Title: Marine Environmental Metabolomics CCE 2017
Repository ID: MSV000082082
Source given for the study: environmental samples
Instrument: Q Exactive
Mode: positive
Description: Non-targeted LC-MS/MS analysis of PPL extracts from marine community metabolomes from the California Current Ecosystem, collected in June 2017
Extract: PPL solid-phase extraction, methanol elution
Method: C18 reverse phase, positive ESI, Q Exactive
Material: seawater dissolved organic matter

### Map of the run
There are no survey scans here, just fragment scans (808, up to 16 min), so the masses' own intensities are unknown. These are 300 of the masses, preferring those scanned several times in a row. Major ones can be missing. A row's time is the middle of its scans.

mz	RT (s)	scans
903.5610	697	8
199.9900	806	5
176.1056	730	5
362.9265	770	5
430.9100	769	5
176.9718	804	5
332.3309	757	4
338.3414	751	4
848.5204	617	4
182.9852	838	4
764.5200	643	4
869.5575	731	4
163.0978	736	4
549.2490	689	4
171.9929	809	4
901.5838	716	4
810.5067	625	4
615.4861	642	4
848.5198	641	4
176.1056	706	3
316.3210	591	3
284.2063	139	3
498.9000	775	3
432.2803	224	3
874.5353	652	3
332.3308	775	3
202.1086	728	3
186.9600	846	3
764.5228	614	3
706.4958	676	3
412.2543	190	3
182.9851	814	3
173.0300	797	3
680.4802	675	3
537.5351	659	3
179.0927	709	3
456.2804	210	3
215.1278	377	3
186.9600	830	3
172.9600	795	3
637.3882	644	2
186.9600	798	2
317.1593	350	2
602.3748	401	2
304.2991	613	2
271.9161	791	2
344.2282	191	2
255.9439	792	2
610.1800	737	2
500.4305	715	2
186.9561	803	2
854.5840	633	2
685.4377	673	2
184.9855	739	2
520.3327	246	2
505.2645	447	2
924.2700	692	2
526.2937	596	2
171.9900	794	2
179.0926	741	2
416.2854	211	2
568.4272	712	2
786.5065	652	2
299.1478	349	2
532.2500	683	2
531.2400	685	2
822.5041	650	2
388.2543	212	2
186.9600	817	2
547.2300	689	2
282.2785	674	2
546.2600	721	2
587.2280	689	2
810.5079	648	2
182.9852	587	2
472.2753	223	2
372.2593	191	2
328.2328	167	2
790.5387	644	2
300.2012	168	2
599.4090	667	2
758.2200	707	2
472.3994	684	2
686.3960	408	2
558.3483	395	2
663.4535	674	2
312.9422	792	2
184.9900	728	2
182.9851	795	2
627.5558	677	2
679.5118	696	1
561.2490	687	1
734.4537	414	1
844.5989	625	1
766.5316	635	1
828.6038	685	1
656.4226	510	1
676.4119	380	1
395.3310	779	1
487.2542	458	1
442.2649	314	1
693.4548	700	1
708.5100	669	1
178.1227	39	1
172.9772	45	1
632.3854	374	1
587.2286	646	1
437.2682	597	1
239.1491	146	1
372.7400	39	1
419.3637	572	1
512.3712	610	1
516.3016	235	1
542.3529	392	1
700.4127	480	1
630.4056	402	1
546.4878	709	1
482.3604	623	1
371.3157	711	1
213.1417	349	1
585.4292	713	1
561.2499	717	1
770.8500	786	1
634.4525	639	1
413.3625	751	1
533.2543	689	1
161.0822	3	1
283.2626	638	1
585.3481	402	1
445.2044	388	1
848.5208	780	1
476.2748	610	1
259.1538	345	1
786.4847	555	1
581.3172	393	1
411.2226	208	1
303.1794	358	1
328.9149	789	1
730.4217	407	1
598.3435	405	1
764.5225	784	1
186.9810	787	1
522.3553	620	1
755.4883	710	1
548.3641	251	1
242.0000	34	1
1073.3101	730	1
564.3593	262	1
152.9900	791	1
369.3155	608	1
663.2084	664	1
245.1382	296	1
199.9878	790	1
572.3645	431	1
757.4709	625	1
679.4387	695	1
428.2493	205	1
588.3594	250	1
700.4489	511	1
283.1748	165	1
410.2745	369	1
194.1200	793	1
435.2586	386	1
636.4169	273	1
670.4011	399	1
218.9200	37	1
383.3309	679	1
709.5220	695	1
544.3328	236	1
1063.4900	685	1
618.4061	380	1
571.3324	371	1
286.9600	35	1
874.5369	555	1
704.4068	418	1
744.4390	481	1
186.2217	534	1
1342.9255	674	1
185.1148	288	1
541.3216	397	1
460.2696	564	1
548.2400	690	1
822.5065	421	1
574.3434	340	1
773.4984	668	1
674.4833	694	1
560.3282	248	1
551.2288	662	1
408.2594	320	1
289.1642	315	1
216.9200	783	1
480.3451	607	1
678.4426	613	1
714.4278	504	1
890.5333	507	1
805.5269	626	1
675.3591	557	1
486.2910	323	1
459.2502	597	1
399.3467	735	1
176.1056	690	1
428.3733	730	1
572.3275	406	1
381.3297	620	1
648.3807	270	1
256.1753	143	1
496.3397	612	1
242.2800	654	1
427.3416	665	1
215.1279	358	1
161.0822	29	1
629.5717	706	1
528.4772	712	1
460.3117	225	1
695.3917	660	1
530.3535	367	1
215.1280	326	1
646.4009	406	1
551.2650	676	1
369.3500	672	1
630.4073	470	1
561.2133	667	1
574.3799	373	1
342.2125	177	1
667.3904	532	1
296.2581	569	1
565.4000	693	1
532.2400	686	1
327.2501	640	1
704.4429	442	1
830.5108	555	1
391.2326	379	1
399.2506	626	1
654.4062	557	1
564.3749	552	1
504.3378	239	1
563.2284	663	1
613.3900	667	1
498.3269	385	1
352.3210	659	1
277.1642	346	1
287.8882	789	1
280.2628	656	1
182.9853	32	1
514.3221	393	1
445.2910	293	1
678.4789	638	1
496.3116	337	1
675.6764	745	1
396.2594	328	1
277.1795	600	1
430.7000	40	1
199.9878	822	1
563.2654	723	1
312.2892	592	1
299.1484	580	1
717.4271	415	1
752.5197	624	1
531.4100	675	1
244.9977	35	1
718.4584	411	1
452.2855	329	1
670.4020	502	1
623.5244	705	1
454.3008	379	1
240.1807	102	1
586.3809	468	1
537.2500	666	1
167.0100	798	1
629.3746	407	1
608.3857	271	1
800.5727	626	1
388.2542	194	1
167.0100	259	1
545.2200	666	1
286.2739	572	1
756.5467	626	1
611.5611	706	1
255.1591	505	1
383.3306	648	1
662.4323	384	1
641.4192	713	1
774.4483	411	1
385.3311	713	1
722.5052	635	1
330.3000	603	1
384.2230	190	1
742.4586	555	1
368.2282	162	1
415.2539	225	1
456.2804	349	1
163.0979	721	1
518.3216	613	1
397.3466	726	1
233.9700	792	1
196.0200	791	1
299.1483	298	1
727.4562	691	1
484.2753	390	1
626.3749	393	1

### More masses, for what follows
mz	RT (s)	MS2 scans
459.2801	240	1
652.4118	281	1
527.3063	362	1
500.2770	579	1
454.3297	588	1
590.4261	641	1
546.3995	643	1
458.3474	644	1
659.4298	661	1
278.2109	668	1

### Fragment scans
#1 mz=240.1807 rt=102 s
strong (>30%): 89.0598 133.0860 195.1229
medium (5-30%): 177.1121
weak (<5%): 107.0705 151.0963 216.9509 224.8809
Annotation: Mass differences fit C2H7N to 195.1229. [M+NH4]+ of C10H22O5, probably 3,6,9,12-Tetraoxatetradecan-1-ol, CCOCCOCCOCCOCCO.
Candidates for C10H22O5 [M+NH4]+, with the chance of each: 3,6,9,12-Tetraoxatetradecan-1-ol, CCOCCOCCOCCOCCO, p=73%; none of these, p=27%

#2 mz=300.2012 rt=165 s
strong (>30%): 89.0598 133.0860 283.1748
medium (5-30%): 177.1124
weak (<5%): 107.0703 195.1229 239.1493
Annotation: Hexaethylene glycol, OCCOCCOCCOCCOCCOCCO; C12H26O7, [M+NH4]+. No standard was run.
Candidates for C12H26O7 [M+NH4]+, with the chance of each: Hexaethylene glycol, OCCOCCOCCOCCOCCOCCO, p=95%; none of these, p=5%

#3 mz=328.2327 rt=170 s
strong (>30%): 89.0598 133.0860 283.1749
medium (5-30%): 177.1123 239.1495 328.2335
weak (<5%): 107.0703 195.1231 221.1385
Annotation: Mass differences fit C2H7N to 283.1749. [M+NH4]+ of C14H30O7; best candidate, uncertain: CCOCCOCCOCCOCCOCCOCCO.
Candidates for C14H30O7 [M+NH4]+, with the chance of each: CCOCCOCCOCCOCCOCCOCCO, p=63%; none of these, p=37%

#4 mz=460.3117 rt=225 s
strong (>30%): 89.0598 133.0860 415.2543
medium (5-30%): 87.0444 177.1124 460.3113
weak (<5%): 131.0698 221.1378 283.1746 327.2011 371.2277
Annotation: Mass differences fit C2H7N to 415.2543. [M+NH4]+ of C20H42O10; best candidate, uncertain: PEG-10EO, CCOCCOCCOCCOCCOCCOCCOCCOCCOCCO. Likely class: Organooxygen compounds.
Candidates for C20H42O10 [M+NH4]+, with the chance of each: PEG-10EO, CCOCCOCCOCCOCCOCCOCCOCCOCCOCCO, p=55%; none of these, p=45%

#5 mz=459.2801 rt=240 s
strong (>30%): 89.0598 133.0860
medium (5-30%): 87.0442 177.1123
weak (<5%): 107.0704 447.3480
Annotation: decaethylene glycol, OCCOCCOCCOCCOCCOCCOCCOCCOCCOCCO; C20H42O11, [M+H]+. No standard was run. Likely class: Organooxygen compounds.
Candidates for C20H42O11 [M+H]+, with the chance of each: decaethylene glycol, OCCOCCOCCOCCOCCOCCOCCOCCOCCOCCO, p=92%; none of these, p=8%

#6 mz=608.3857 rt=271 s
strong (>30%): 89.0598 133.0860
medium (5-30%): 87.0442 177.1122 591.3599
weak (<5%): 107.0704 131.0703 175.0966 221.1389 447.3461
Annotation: C26H54O14, [M+NH4]+: HO-PEG13-OH or an isomer (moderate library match). OCCOCCOCCOCCOCCOCCOCCOCCOCCOCCOCCOCCOCCO

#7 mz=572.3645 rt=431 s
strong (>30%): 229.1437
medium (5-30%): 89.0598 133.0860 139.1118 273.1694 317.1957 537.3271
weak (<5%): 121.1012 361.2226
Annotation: [M+NH4]+ of C26H50O12; best candidate, uncertain: O=C(CCCCCCCCC(=O)OCCOCCOCCOCCO)OCCOCCOCCOCCO.
Candidates for C26H50O12 [M+NH4]+, with the chance of each: O=C(CCCCCCCCC(=O)OCCOCCOCCOCCO)OCCOCCOCCOCCO, p=67%; none of these, p=33%

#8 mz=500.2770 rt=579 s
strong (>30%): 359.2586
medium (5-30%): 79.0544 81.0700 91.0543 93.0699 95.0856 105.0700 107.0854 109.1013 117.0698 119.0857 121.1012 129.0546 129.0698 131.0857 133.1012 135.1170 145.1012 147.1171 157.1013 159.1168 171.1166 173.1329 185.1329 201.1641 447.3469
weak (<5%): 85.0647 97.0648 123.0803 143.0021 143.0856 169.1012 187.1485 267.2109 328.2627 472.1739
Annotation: lysophosphatidylethanolamine; LPE 20:5; C25H42NO7P; [M+H]+.

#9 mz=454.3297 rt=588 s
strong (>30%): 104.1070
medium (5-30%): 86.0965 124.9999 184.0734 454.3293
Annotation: Probably LPC O-14:0, C22H48NO6P, as [M+H]+.

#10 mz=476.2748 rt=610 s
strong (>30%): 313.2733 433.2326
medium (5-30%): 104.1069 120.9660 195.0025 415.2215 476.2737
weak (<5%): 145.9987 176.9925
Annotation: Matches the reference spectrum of LPE 16:0: C21H44NO7P, ion [M+Na]+. The spectrum gives chain length, not branching or attachment site. (lysophosphatidylethanolamine)

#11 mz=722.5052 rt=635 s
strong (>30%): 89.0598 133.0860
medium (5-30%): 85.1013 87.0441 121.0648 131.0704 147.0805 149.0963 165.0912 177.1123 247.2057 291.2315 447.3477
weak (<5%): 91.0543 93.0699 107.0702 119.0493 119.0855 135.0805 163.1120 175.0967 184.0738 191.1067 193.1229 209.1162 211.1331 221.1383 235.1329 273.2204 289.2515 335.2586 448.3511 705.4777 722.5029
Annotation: Tentatively CCCCCCCCCc1ccc(OCCOCCOCCOCCOCCOCCOCCOCCOCCOCCOCCO)cc1 or a related isomer (C37H68O12, [M+NH4]+). Likely class: Phenol ethers.
Candidates for C37H68O12 [M+NH4]+, with the chance of each: CCCCCCCCCc1ccc(OCCOCCOCCOCCOCCOCCOCCOCCOCCOCCOCCO)cc1, p=34%; CCCCCCC(C)(C)c1ccc(OCCOCCOCCOCCOCCOCCOCCOCCOCCOCCOCCO)cc1, p=9%; CCC(C)CCC(CC)c1ccc(OCCOCCOCCOCCOCCOCCOCCOCCOCCOCCOCCO)cc1, p=4%; none of these, p=53%

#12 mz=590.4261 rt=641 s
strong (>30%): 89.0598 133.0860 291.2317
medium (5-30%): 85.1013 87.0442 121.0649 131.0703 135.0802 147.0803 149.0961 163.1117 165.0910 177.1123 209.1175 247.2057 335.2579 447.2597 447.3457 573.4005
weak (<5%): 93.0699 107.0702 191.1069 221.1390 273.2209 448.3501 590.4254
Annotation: Mass differences fit NH3 to 573.4005. Tentatively CCCCCCCCCc1ccc(OCCOCCOCCOCCOCCOCCOCCOCCO)cc1 or a related isomer (C31H56O9, [M+NH4]+). Likely class: Phenol ethers.
Candidates for C31H56O9 [M+NH4]+, with the chance of each: CCCCCCCCCc1ccc(OCCOCCOCCOCCOCCOCCOCCOCCO)cc1, p=30%; CCCCCCC(C)(C)c1ccc(OCCOCCOCCOCCOCCOCCOCCOCCO)cc1, p=20%; none of these, p=50%

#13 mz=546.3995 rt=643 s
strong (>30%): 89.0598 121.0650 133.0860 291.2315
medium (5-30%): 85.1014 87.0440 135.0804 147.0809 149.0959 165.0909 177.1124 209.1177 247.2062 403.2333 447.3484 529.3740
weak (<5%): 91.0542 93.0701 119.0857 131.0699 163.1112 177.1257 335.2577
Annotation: Mass differences fit NH3 to 529.3740. Tentatively CCCCCCCCCc1ccc(OCCOCCOCCOCCOCCOCCOCCO)cc1 or a related isomer (C29H52O8, [M+NH4]+). Likely class: Benzene and substituted derivatives.
Candidates for C29H52O8 [M+NH4]+, with the chance of each: CCCCCCCCCc1ccc(OCCOCCOCCOCCOCCOCCOCCO)cc1, p=22%; CCCCCCC(C)(C)c1ccc(OCCOCCOCCOCCOCCOCCOCCO)cc1, p=18%; none of these, p=60%

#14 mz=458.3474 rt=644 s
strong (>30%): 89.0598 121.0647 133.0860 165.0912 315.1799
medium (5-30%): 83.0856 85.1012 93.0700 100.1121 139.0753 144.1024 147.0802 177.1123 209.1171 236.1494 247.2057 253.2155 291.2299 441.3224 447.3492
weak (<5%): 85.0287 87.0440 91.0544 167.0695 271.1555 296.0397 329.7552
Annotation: Fragments are those of a lyso-DGTS or lyso-DGTA betaine lipid. Mass fits LDGTS 15:1, C25H47NO6, as [M+H]+. The chain is known only by its carbons and double bonds.

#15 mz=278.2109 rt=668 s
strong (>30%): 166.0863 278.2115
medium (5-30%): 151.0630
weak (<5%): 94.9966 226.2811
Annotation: [M+H]+ of C17H27NO2; best candidate, uncertain: 2-Ethylhexyl 4-(dimethylamino)benzoate, CCCCC(CC)COC(=O)c1ccc(N(C)C)cc1.
Candidates for C17H27NO2 [M+H]+, with the chance of each: 2-Ethylhexyl 4-(dimethylamino)benzoate, CCCCC(CC)COC(=O)c1ccc(N(C)C)cc1, p=63%; Terbucarb, CNC(=O)Oc1c(C(C)(C)C)cc(C)cc1C(C)(C)C, p=21%; octyl 4-(dimethylamino)benzoate, CCCCCCCCOC(=O)c1ccc(N(C)C)cc1, p=4%; none of these, p=12%

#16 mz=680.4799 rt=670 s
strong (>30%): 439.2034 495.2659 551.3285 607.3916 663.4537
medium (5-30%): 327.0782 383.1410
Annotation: Mass differences fit NH3 to 663.4537. [M+NH4]+ of C42H63O4P, probably Tris(2,4-di-tert-butylphenyl)phosphate, CC(C)(C)c1ccc(OP(=O)(Oc2ccc(C(C)(C)C)cc2C(C)(C)C)Oc2ccc(C(C)(C)C)cc2C(C)(C)C)c(C(C)(C)C)c1. Likely class: Organic phosphoric acids and derivatives.
Candidates for C42H63O4P [M+NH4]+, with the chance of each: Tris(2,4-di-tert-butylphenyl)phosphate, CC(C)(C)c1ccc(OP(=O)(Oc2ccc(C(C)(C)C)cc2C(C)(C)C)Oc2ccc(C(C)(C)C)cc2C(C)(C)C)c(C(C)(C)C)c1, p=84%; none of these, p=16%

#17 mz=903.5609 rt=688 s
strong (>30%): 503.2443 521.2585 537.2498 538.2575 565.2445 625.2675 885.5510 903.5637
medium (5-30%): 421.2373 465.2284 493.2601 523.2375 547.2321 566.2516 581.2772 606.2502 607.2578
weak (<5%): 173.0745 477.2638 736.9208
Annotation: Mass differences fit H2O to 885.5510. Tentatively C=Cc1c(C)c2cc3nc(c4c5nc(cc6[nH]c(cc1[nH]2)c(C)c6CC)C(C)=C5C(=O)OC4(O)C(=O)OC)C(CCC(=O)OCC=C(C)CCCC(C)CCCC(C)CCCC(C)C)C3C or a related isomer (C55H74N4O7, [M+H]+). Likely class: Tetrapyrroles and derivatives.

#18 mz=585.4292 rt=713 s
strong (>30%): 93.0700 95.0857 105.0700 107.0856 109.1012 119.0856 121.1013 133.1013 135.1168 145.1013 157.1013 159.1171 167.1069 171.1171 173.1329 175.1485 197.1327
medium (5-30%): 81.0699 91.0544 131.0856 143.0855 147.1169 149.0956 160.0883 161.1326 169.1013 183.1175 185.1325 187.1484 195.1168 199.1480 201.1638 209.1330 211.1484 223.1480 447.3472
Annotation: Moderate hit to Antheraxanthin, C(C=CC(C)=CC=CC=C(C)C=CC=C(C)C=CC1=C(C)CC(O)CC1(C)C)=C(C)C=CC12OC1(C)CC(O)CC2(C)C; C40H56O3 as [M+H]+. The formula is firmer than the structure.

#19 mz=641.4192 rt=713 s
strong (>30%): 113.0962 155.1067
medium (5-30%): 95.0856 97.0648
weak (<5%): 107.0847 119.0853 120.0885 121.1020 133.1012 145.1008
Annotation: [M+H]+ of C42H56O5; best candidate, uncertain: Crassostreaxanthin A acetate, CC(=O)CC1CC(C)C(C)(CC(=O)C(C)=CC=CC(C)=CC=CC=C(C)C=CC=C(C)C#CC2=C(C)CC(OC(C)=O)CC2(C)C)O1.
Candidates for C42H56O5 [M+H]+, with the chance of each: Crassostreaxanthin A acetate, CC(=O)CC1CC(C)C(C)(CC(=O)C(C)=CC=CC(C)=CC=CC=C(C)C=CC=C(C)C#CC2=C(C)CC(OC(C)=O)CC2(C)C)O1, p=66%; none of these, p=34%

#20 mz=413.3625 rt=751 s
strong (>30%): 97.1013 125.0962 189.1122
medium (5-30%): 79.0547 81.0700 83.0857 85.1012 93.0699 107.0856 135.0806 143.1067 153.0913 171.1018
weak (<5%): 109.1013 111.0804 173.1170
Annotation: Tentatively 1-O-heptyl 10-O-octyl decanedioate, CCCCCCCCOC(=O)CCCCCCCCC(=O)OCCCCCCC or a related isomer (C25H48O4, [M+H]+). Likely class: Fatty Acyls.

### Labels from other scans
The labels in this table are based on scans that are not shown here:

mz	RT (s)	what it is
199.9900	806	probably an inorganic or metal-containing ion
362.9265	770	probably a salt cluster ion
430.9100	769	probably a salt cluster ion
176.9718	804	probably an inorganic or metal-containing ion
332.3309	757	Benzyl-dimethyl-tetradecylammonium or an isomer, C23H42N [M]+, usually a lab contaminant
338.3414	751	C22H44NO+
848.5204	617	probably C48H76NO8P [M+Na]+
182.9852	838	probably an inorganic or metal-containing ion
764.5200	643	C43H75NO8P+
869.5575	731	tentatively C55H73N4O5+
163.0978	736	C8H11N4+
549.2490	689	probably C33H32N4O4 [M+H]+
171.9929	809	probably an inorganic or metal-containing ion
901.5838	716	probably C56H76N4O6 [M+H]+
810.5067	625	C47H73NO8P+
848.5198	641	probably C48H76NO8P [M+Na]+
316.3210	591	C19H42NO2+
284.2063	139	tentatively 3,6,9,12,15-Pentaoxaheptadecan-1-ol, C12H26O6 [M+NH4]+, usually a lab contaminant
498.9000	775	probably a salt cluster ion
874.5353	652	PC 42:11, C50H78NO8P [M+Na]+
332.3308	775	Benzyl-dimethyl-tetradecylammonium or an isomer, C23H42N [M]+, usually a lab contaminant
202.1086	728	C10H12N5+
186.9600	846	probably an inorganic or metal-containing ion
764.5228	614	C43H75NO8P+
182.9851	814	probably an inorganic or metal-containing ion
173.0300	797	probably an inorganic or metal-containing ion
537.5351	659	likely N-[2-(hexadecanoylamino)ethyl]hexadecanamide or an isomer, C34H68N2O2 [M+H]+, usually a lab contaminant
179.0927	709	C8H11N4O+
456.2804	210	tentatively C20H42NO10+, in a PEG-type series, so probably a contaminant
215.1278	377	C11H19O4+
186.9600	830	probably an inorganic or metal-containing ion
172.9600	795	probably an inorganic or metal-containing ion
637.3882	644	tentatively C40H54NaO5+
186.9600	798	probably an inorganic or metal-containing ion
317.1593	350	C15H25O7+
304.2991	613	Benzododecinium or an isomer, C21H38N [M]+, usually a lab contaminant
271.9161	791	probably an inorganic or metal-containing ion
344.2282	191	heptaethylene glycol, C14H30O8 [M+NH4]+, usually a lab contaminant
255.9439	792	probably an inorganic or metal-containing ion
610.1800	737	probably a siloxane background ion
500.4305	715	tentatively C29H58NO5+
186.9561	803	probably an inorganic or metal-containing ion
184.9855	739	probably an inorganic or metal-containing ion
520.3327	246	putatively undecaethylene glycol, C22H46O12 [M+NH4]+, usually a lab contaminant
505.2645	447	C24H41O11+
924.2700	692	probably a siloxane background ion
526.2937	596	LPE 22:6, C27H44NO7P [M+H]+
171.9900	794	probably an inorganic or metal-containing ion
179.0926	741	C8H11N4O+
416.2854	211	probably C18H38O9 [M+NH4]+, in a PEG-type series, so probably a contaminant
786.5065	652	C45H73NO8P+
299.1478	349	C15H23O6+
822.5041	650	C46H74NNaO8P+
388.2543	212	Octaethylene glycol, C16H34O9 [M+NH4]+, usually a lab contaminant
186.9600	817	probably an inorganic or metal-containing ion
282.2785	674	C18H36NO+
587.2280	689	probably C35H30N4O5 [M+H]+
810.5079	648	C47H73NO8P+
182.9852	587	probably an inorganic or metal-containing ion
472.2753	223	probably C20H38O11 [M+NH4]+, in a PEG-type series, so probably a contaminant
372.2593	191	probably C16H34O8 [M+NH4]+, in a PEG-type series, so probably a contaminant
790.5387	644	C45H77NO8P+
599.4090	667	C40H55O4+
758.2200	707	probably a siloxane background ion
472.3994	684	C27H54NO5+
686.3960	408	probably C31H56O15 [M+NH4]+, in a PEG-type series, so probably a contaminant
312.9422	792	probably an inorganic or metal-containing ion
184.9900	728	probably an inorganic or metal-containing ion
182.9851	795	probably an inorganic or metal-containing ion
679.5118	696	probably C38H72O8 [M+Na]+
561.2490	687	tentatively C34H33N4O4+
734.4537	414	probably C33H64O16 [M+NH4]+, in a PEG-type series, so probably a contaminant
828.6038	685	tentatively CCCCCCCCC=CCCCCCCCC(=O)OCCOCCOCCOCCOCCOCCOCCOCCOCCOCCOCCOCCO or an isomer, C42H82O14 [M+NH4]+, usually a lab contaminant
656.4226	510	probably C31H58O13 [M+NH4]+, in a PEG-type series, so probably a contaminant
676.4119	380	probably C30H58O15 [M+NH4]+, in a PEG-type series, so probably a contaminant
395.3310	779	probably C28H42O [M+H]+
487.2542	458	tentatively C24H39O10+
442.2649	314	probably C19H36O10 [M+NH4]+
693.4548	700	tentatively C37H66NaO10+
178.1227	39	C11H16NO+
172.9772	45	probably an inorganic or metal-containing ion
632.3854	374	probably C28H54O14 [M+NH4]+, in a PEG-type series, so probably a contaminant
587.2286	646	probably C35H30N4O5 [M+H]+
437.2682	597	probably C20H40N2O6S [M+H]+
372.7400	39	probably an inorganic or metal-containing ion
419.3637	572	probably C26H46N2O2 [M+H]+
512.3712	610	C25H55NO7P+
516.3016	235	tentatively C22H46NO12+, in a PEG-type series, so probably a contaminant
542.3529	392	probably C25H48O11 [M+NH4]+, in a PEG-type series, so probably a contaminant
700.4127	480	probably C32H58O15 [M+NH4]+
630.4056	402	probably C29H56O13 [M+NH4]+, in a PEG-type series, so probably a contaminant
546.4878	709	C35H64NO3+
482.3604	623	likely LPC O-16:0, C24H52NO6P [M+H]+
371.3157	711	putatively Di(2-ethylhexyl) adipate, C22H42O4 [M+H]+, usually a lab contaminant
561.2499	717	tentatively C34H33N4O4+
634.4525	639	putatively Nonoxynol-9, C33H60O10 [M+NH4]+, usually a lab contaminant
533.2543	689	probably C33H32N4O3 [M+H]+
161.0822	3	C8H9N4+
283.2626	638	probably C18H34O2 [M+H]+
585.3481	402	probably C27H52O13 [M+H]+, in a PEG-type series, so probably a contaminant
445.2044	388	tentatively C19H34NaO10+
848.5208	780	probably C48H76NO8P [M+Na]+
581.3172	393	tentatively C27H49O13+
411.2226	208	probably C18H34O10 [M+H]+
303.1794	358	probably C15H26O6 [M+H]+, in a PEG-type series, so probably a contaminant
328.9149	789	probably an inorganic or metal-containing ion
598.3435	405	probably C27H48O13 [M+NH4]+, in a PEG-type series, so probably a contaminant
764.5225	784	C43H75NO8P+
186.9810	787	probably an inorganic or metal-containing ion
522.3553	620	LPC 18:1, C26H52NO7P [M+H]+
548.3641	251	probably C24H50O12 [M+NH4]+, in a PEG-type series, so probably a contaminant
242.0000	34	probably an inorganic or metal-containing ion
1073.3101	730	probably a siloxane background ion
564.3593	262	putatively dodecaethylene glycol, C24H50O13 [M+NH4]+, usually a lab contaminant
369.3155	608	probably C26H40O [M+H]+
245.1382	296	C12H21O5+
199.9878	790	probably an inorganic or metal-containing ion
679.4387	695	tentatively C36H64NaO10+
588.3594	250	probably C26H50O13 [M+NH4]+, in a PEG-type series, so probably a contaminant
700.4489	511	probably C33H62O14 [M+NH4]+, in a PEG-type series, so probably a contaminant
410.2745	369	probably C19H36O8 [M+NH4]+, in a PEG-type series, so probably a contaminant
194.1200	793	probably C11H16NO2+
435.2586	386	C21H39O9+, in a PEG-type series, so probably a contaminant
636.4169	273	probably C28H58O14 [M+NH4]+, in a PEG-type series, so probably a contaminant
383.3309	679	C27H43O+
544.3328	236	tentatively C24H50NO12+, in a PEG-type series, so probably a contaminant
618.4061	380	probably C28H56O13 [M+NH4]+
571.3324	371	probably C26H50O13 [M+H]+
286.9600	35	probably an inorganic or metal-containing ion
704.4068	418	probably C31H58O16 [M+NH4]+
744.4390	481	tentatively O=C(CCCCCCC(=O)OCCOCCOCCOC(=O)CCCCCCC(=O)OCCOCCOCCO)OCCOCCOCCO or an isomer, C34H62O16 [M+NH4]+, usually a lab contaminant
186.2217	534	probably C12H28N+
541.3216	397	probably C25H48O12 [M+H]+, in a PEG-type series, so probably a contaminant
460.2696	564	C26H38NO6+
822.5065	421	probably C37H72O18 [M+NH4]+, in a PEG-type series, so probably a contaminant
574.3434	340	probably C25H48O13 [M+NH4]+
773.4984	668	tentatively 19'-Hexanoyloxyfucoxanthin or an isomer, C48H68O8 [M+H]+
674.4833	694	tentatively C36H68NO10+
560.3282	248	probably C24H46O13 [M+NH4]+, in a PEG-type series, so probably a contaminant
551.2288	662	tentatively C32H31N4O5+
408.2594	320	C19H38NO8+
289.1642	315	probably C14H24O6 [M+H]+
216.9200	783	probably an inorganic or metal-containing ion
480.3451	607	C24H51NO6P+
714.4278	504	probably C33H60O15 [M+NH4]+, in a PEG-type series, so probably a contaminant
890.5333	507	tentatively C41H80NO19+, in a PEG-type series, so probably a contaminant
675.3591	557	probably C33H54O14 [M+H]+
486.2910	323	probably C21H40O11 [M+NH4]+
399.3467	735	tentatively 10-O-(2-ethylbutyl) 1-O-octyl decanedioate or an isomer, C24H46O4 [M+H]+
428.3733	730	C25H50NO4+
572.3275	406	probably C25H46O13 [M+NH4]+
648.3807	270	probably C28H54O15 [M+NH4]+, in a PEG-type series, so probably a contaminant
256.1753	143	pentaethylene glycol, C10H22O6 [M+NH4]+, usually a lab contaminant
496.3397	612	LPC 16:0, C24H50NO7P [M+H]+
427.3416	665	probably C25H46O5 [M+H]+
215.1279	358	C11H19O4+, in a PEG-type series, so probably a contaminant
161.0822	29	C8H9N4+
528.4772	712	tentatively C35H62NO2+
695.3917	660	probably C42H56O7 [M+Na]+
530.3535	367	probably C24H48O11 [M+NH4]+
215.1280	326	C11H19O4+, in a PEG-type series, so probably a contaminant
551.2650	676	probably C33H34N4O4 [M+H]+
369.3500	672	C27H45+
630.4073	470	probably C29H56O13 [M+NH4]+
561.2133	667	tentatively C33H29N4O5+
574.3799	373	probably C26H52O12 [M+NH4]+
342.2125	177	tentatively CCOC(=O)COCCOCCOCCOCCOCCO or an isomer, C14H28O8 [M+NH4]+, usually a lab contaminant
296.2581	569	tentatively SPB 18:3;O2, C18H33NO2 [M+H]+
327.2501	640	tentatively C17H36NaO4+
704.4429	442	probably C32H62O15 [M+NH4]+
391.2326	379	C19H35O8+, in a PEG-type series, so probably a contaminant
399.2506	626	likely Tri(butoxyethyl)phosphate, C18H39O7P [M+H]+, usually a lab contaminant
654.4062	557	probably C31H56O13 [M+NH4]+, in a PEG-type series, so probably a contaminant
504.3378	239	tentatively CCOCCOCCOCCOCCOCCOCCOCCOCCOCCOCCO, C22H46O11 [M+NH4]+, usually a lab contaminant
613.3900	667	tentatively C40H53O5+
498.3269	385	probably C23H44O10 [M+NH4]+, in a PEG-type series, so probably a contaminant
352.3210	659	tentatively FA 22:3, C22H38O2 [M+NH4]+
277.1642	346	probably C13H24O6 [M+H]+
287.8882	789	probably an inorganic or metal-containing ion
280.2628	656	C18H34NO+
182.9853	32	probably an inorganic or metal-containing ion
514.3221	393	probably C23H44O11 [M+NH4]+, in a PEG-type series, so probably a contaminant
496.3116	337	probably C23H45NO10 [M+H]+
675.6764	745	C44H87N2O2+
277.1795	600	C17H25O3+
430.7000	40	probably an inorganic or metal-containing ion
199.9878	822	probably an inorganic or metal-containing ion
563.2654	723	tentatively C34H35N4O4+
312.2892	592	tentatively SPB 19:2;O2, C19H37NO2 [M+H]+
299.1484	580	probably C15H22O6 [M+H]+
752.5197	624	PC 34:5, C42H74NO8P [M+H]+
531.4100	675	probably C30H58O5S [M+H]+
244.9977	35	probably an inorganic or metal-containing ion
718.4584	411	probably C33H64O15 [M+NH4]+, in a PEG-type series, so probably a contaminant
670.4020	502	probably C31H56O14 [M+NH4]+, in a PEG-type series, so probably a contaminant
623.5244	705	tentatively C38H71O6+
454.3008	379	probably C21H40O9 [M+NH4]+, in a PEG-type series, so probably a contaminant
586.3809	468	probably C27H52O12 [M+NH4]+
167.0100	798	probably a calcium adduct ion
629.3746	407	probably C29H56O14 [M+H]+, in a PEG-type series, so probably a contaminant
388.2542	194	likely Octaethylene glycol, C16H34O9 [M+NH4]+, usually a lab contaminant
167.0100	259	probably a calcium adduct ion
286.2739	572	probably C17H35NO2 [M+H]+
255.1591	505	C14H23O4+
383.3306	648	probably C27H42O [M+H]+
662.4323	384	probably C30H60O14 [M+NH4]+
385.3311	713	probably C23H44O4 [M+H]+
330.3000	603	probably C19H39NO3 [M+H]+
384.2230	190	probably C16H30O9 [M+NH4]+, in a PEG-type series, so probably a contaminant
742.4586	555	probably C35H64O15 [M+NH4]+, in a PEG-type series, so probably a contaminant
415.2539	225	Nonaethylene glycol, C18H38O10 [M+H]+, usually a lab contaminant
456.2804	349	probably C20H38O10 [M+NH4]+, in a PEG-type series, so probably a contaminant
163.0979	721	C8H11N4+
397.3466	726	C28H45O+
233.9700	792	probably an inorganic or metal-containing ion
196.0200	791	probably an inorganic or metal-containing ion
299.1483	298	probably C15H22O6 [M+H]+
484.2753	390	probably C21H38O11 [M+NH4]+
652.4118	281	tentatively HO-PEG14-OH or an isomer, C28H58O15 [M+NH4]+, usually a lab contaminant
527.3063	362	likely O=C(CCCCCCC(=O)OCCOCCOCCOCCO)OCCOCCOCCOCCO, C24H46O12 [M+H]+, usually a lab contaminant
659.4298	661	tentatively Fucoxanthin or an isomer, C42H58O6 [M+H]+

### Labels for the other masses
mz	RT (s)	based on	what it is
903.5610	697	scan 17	tentatively C=Cc1c(C)c2cc3nc(c4c5nc(cc6[nH]c(cc1[nH]2)c(C)c6CC)C(C)=C5C(=O)OC4(O)C(=O)OC)C(CCC(=O)OCC=C(C)CCCC(C)CCCC(C)CCCC(C)C)C3C or an isomer, C55H74N4O7 [M+H]+
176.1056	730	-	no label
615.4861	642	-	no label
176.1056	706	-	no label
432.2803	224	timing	probably [M+NH4]+ of the molecule that gives 415.2539 (Nonaethylene glycol), usually a lab contaminant
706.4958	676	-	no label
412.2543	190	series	probably a PEG-type polymer or detergent, one of a series 44.026 Da apart in neutral mass
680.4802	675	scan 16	likely Tris(2,4-di-tert-butylphenyl)phosphate, C42H63O4P [M+NH4]+, usually a lab contaminant
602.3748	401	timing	probably [M+NH4]+ of the molecule that gives 585.3481 (C27H52O13), in a PEG-type series, so probably a contaminant
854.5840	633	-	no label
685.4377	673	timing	probably [M+Na]+ of the molecule that gives 680.4802 (likely Tris(2,4-di-tert-butylphenyl)phosphate), usually a lab contaminant
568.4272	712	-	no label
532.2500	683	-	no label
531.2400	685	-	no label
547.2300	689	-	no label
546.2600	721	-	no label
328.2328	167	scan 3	tentatively CCOCCOCCOCCOCCOCCOCCO, C14H30O7 [M+NH4]+, usually a lab contaminant
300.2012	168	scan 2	Hexaethylene glycol, C12H26O7 [M+NH4]+, usually a lab contaminant
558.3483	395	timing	probably [M+NH4]+ of the molecule that gives 541.3216 (C25H48O12), in a PEG-type series, so probably a contaminant
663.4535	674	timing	probably [M+H]+ of the molecule that gives 680.4802 (likely Tris(2,4-di-tert-butylphenyl)phosphate), usually a lab contaminant
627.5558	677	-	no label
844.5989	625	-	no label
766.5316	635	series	probably a PEG-type polymer or detergent, one of a series 44.026 Da apart in neutral mass
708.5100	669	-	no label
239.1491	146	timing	probably [M+H]+ of the molecule that gives 256.1753 (pentaethylene glycol), usually a lab contaminant
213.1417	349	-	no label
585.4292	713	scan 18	tentatively Antheraxanthin or an isomer, C40H56O3 [M+H]+
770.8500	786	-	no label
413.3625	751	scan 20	tentatively 1-O-heptyl 10-O-octyl decanedioate or an isomer, C25H48O4 [M+H]+, usually a lab contaminant
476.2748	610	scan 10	putatively LPE 16:0, C21H44NO7P [M+Na]+
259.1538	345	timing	probably [M+H-H2O]+ of the molecule that gives 277.1642 (C13H24O6)
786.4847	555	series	probably a PEG-type polymer or detergent, one of a series 44.026 Da apart in neutral mass
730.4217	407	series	probably a PEG-type polymer or detergent, one of a series 44.026 Da apart in neutral mass
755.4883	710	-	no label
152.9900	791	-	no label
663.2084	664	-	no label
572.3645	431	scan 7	tentatively O=C(CCCCCCCCC(=O)OCCOCCOCCOCCO)OCCOCCOCCOCCO, C26H50O12 [M+NH4]+, usually a lab contaminant
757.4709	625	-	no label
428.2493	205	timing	probably [M+NH4]+ of the molecule that gives 411.2226 (C18H34O10)
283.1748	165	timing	probably [M+H]+ of the molecule that gives 300.2012 (Hexaethylene glycol), usually a lab contaminant
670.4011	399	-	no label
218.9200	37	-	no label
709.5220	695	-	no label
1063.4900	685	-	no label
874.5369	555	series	probably a PEG-type polymer or detergent, one of a series 44.026 Da apart in neutral mass
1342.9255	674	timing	probably [2M+NH4]+ of the molecule that gives 680.4802 (likely Tris(2,4-di-tert-butylphenyl)phosphate), usually a lab contaminant
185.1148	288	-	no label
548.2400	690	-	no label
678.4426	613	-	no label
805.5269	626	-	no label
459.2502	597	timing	probably [M+Na]+ of the molecule that gives 437.2682 (C20H40N2O6S)
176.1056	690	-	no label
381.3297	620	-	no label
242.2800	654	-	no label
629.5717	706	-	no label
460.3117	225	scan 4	tentatively PEG-10EO, C20H42O10 [M+NH4]+, usually a lab contaminant
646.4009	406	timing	probably [M+NH4]+ of the molecule that gives 629.3746 (C29H56O14), in a PEG-type series, so probably a contaminant
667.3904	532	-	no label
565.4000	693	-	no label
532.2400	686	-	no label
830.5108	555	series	probably a PEG-type polymer or detergent, one of a series 44.026 Da apart in neutral mass
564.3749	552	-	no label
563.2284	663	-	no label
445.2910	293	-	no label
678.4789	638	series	probably a PEG-type polymer or detergent, one of a series 44.026 Da apart in neutral mass
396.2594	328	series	probably a PEG-type polymer or detergent, one of a series 44.026 Da apart in neutral mass
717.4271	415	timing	probably [M+H]+ of the molecule that gives 734.4537 (C33H64O16), in a PEG-type series, so probably a contaminant
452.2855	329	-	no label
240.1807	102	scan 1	likely 3,6,9,12-Tetraoxatetradecan-1-ol, C10H22O5 [M+NH4]+, usually a lab contaminant
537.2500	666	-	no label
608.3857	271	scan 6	tentatively HO-PEG13-OH or an isomer, C26H54O14 [M+NH4]+, usually a lab contaminant
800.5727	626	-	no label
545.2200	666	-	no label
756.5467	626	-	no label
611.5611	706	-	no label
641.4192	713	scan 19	tentatively Crassostreaxanthin A acetate, C42H56O5 [M+H]+
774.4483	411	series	probably a PEG-type polymer or detergent, one of a series 44.026 Da apart in neutral mass
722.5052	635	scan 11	tentatively CCCCCCCCCc1ccc(OCCOCCOCCOCCOCCOCCOCCOCCOCCOCCOCCO)cc1 or an isomer, C37H68O12 [M+NH4]+, usually a lab contaminant
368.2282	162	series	probably a PEG-type polymer or detergent, one of a series 44.026 Da apart in neutral mass
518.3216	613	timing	probably [M+Na]+ of the molecule that gives 496.3397 (LPC 16:0)
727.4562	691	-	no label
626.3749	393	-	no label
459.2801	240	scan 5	decaethylene glycol, C20H42O11 [M+H]+, usually a lab contaminant
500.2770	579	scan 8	LPE 20:5, C25H42NO7P [M+H]+
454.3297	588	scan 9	likely LPC O-14:0, C22H48NO6P [M+H]+
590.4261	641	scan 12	tentatively CCCCCCCCCc1ccc(OCCOCCOCCOCCOCCOCCOCCOCCO)cc1 or an isomer, C31H56O9 [M+NH4]+, usually a lab contaminant
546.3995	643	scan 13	tentatively CCCCCCCCCc1ccc(OCCOCCOCCOCCOCCOCCOCCO)cc1 or an isomer, C29H52O8 [M+NH4]+, usually a lab contaminant
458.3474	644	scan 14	LDGTS 15:1, C25H47NO6 [M+H]+, though it lies in a PEG-type series
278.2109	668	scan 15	tentatively 2-Ethylhexyl 4-(dimethylamino)benzoate, C17H27NO2 [M+H]+

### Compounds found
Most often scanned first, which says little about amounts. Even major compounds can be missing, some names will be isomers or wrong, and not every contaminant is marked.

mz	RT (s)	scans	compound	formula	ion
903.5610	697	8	tentatively C=Cc1c(C)c2cc3nc(c4c5nc(cc6[nH]c(cc1[nH]2)c(C)c6CC)C(C)=C5C(=O)OC4(O)C(=O)OC)C(CCC(=O)OCC=C(C)CCCC(C)CCCC(C)CCCC(C)C)C3C or an isomer	C55H74N4O7	[M+H]+
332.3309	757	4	Benzyl-dimethyl-tetradecylammonium or an isomer, usually a lab contaminant	C23H42N	[M]+
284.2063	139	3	tentatively 3,6,9,12,15-Pentaoxaheptadecan-1-ol, usually a lab contaminant	C12H26O6	[M+NH4]+
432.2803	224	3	Nonaethylene glycol, usually a lab contaminant	C18H38O10	probably [M+NH4]+
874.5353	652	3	PC 42:11	C50H78NO8P	[M+Na]+
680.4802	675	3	likely Tris(2,4-di-tert-butylphenyl)phosphate, usually a lab contaminant	C42H63O4P	[M+NH4]+
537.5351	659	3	likely N-[2-(hexadecanoylamino)ethyl]hexadecanamide or an isomer, usually a lab contaminant	C34H68N2O2	[M+H]+
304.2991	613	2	Benzododecinium or an isomer, usually a lab contaminant	C21H38N	[M]+
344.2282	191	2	heptaethylene glycol, usually a lab contaminant	C14H30O8	[M+NH4]+
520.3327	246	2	putatively undecaethylene glycol, usually a lab contaminant	C22H46O12	[M+NH4]+
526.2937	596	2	LPE 22:6	C27H44NO7P	[M+H]+
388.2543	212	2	Octaethylene glycol, usually a lab contaminant	C16H34O9	[M+NH4]+
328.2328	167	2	tentatively CCOCCOCCOCCOCCOCCOCCO, usually a lab contaminant	C14H30O7	[M+NH4]+
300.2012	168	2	Hexaethylene glycol, usually a lab contaminant	C12H26O7	[M+NH4]+
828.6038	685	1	tentatively CCCCCCCCC=CCCCCCCCC(=O)OCCOCCOCCOCCOCCOCCOCCOCCOCCOCCOCCOCCO or an isomer, usually a lab contaminant	C42H82O14	[M+NH4]+
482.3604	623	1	likely LPC O-16:0	C24H52NO6P	[M+H]+
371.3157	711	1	putatively Di(2-ethylhexyl) adipate, usually a lab contaminant	C22H42O4	[M+H]+
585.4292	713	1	tentatively Antheraxanthin or an isomer	C40H56O3	[M+H]+
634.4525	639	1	putatively Nonoxynol-9, usually a lab contaminant	C33H60O10	[M+NH4]+
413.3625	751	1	tentatively 1-O-heptyl 10-O-octyl decanedioate or an isomer, usually a lab contaminant	C25H48O4	[M+H]+
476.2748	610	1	putatively LPE 16:0	C21H44NO7P	[M+Na]+
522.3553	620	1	LPC 18:1	C26H52NO7P	[M+H]+
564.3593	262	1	putatively dodecaethylene glycol, usually a lab contaminant	C24H50O13	[M+NH4]+
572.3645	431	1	tentatively O=C(CCCCCCCCC(=O)OCCOCCOCCOCCO)OCCOCCOCCOCCO, usually a lab contaminant	C26H50O12	[M+NH4]+
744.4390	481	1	tentatively O=C(CCCCCCC(=O)OCCOCCOCCOC(=O)CCCCCCC(=O)OCCOCCOCCO)OCCOCCOCCO or an isomer, usually a lab contaminant	C34H62O16	[M+NH4]+
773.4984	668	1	tentatively 19'-Hexanoyloxyfucoxanthin or an isomer	C48H68O8	[M+H]+
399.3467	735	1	tentatively 10-O-(2-ethylbutyl) 1-O-octyl decanedioate or an isomer	C24H46O4	[M+H]+
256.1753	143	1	pentaethylene glycol, usually a lab contaminant	C10H22O6	[M+NH4]+
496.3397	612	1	LPC 16:0	C24H50NO7P	[M+H]+
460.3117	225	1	tentatively PEG-10EO, usually a lab contaminant	C20H42O10	[M+NH4]+
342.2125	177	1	tentatively CCOC(=O)COCCOCCOCCOCCOCCO or an isomer, usually a lab contaminant	C14H28O8	[M+NH4]+
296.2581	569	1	tentatively SPB 18:3;O2	C18H33NO2	[M+H]+
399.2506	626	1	likely Tri(butoxyethyl)phosphate, usually a lab contaminant	C18H39O7P	[M+H]+
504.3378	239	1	tentatively CCOCCOCCOCCOCCOCCOCCOCCOCCOCCOCCO, usually a lab contaminant	C22H46O11	[M+NH4]+
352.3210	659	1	tentatively FA 22:3	C22H38O2	[M+NH4]+
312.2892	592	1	tentatively SPB 19:2;O2	C19H37NO2	[M+H]+
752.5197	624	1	PC 34:5	C42H74NO8P	[M+H]+
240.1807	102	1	likely 3,6,9,12-Tetraoxatetradecan-1-ol, usually a lab contaminant	C10H22O5	[M+NH4]+
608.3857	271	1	tentatively HO-PEG13-OH or an isomer, usually a lab contaminant	C26H54O14	[M+NH4]+
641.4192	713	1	tentatively Crassostreaxanthin A acetate	C42H56O5	[M+H]+
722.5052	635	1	tentatively CCCCCCCCCc1ccc(OCCOCCOCCOCCOCCOCCOCCOCCOCCOCCOCCO)cc1 or an isomer, usually a lab contaminant	C37H68O12	[M+NH4]+
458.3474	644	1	LDGTS 15:1	C25H47NO6	[M+H]+
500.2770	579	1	LPE 20:5	C25H42NO7P	[M+H]+
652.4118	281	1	tentatively HO-PEG14-OH or an isomer, usually a lab contaminant	C28H58O15	[M+NH4]+
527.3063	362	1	likely O=C(CCCCCCC(=O)OCCOCCOCCOCCO)OCCOCCOCCOCCO, usually a lab contaminant	C24H46O12	[M+H]+
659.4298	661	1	tentatively Fucoxanthin or an isomer	C42H58O6	[M+H]+
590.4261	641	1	tentatively CCCCCCCCCc1ccc(OCCOCCOCCOCCOCCOCCOCCOCCO)cc1 or an isomer, usually a lab contaminant	C31H56O9	[M+NH4]+
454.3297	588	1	likely LPC O-14:0	C22H48NO6P	[M+H]+
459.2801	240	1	decaethylene glycol, usually a lab contaminant	C20H42O11	[M+H]+
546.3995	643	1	tentatively CCCCCCCCCc1ccc(OCCOCCOCCOCCOCCOCCOCCO)cc1 or an isomer, usually a lab contaminant	C29H52O8	[M+NH4]+
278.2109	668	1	tentatively 2-Ethylhexyl 4-(dimethylamino)benzoate	C17H27NO2	[M+H]+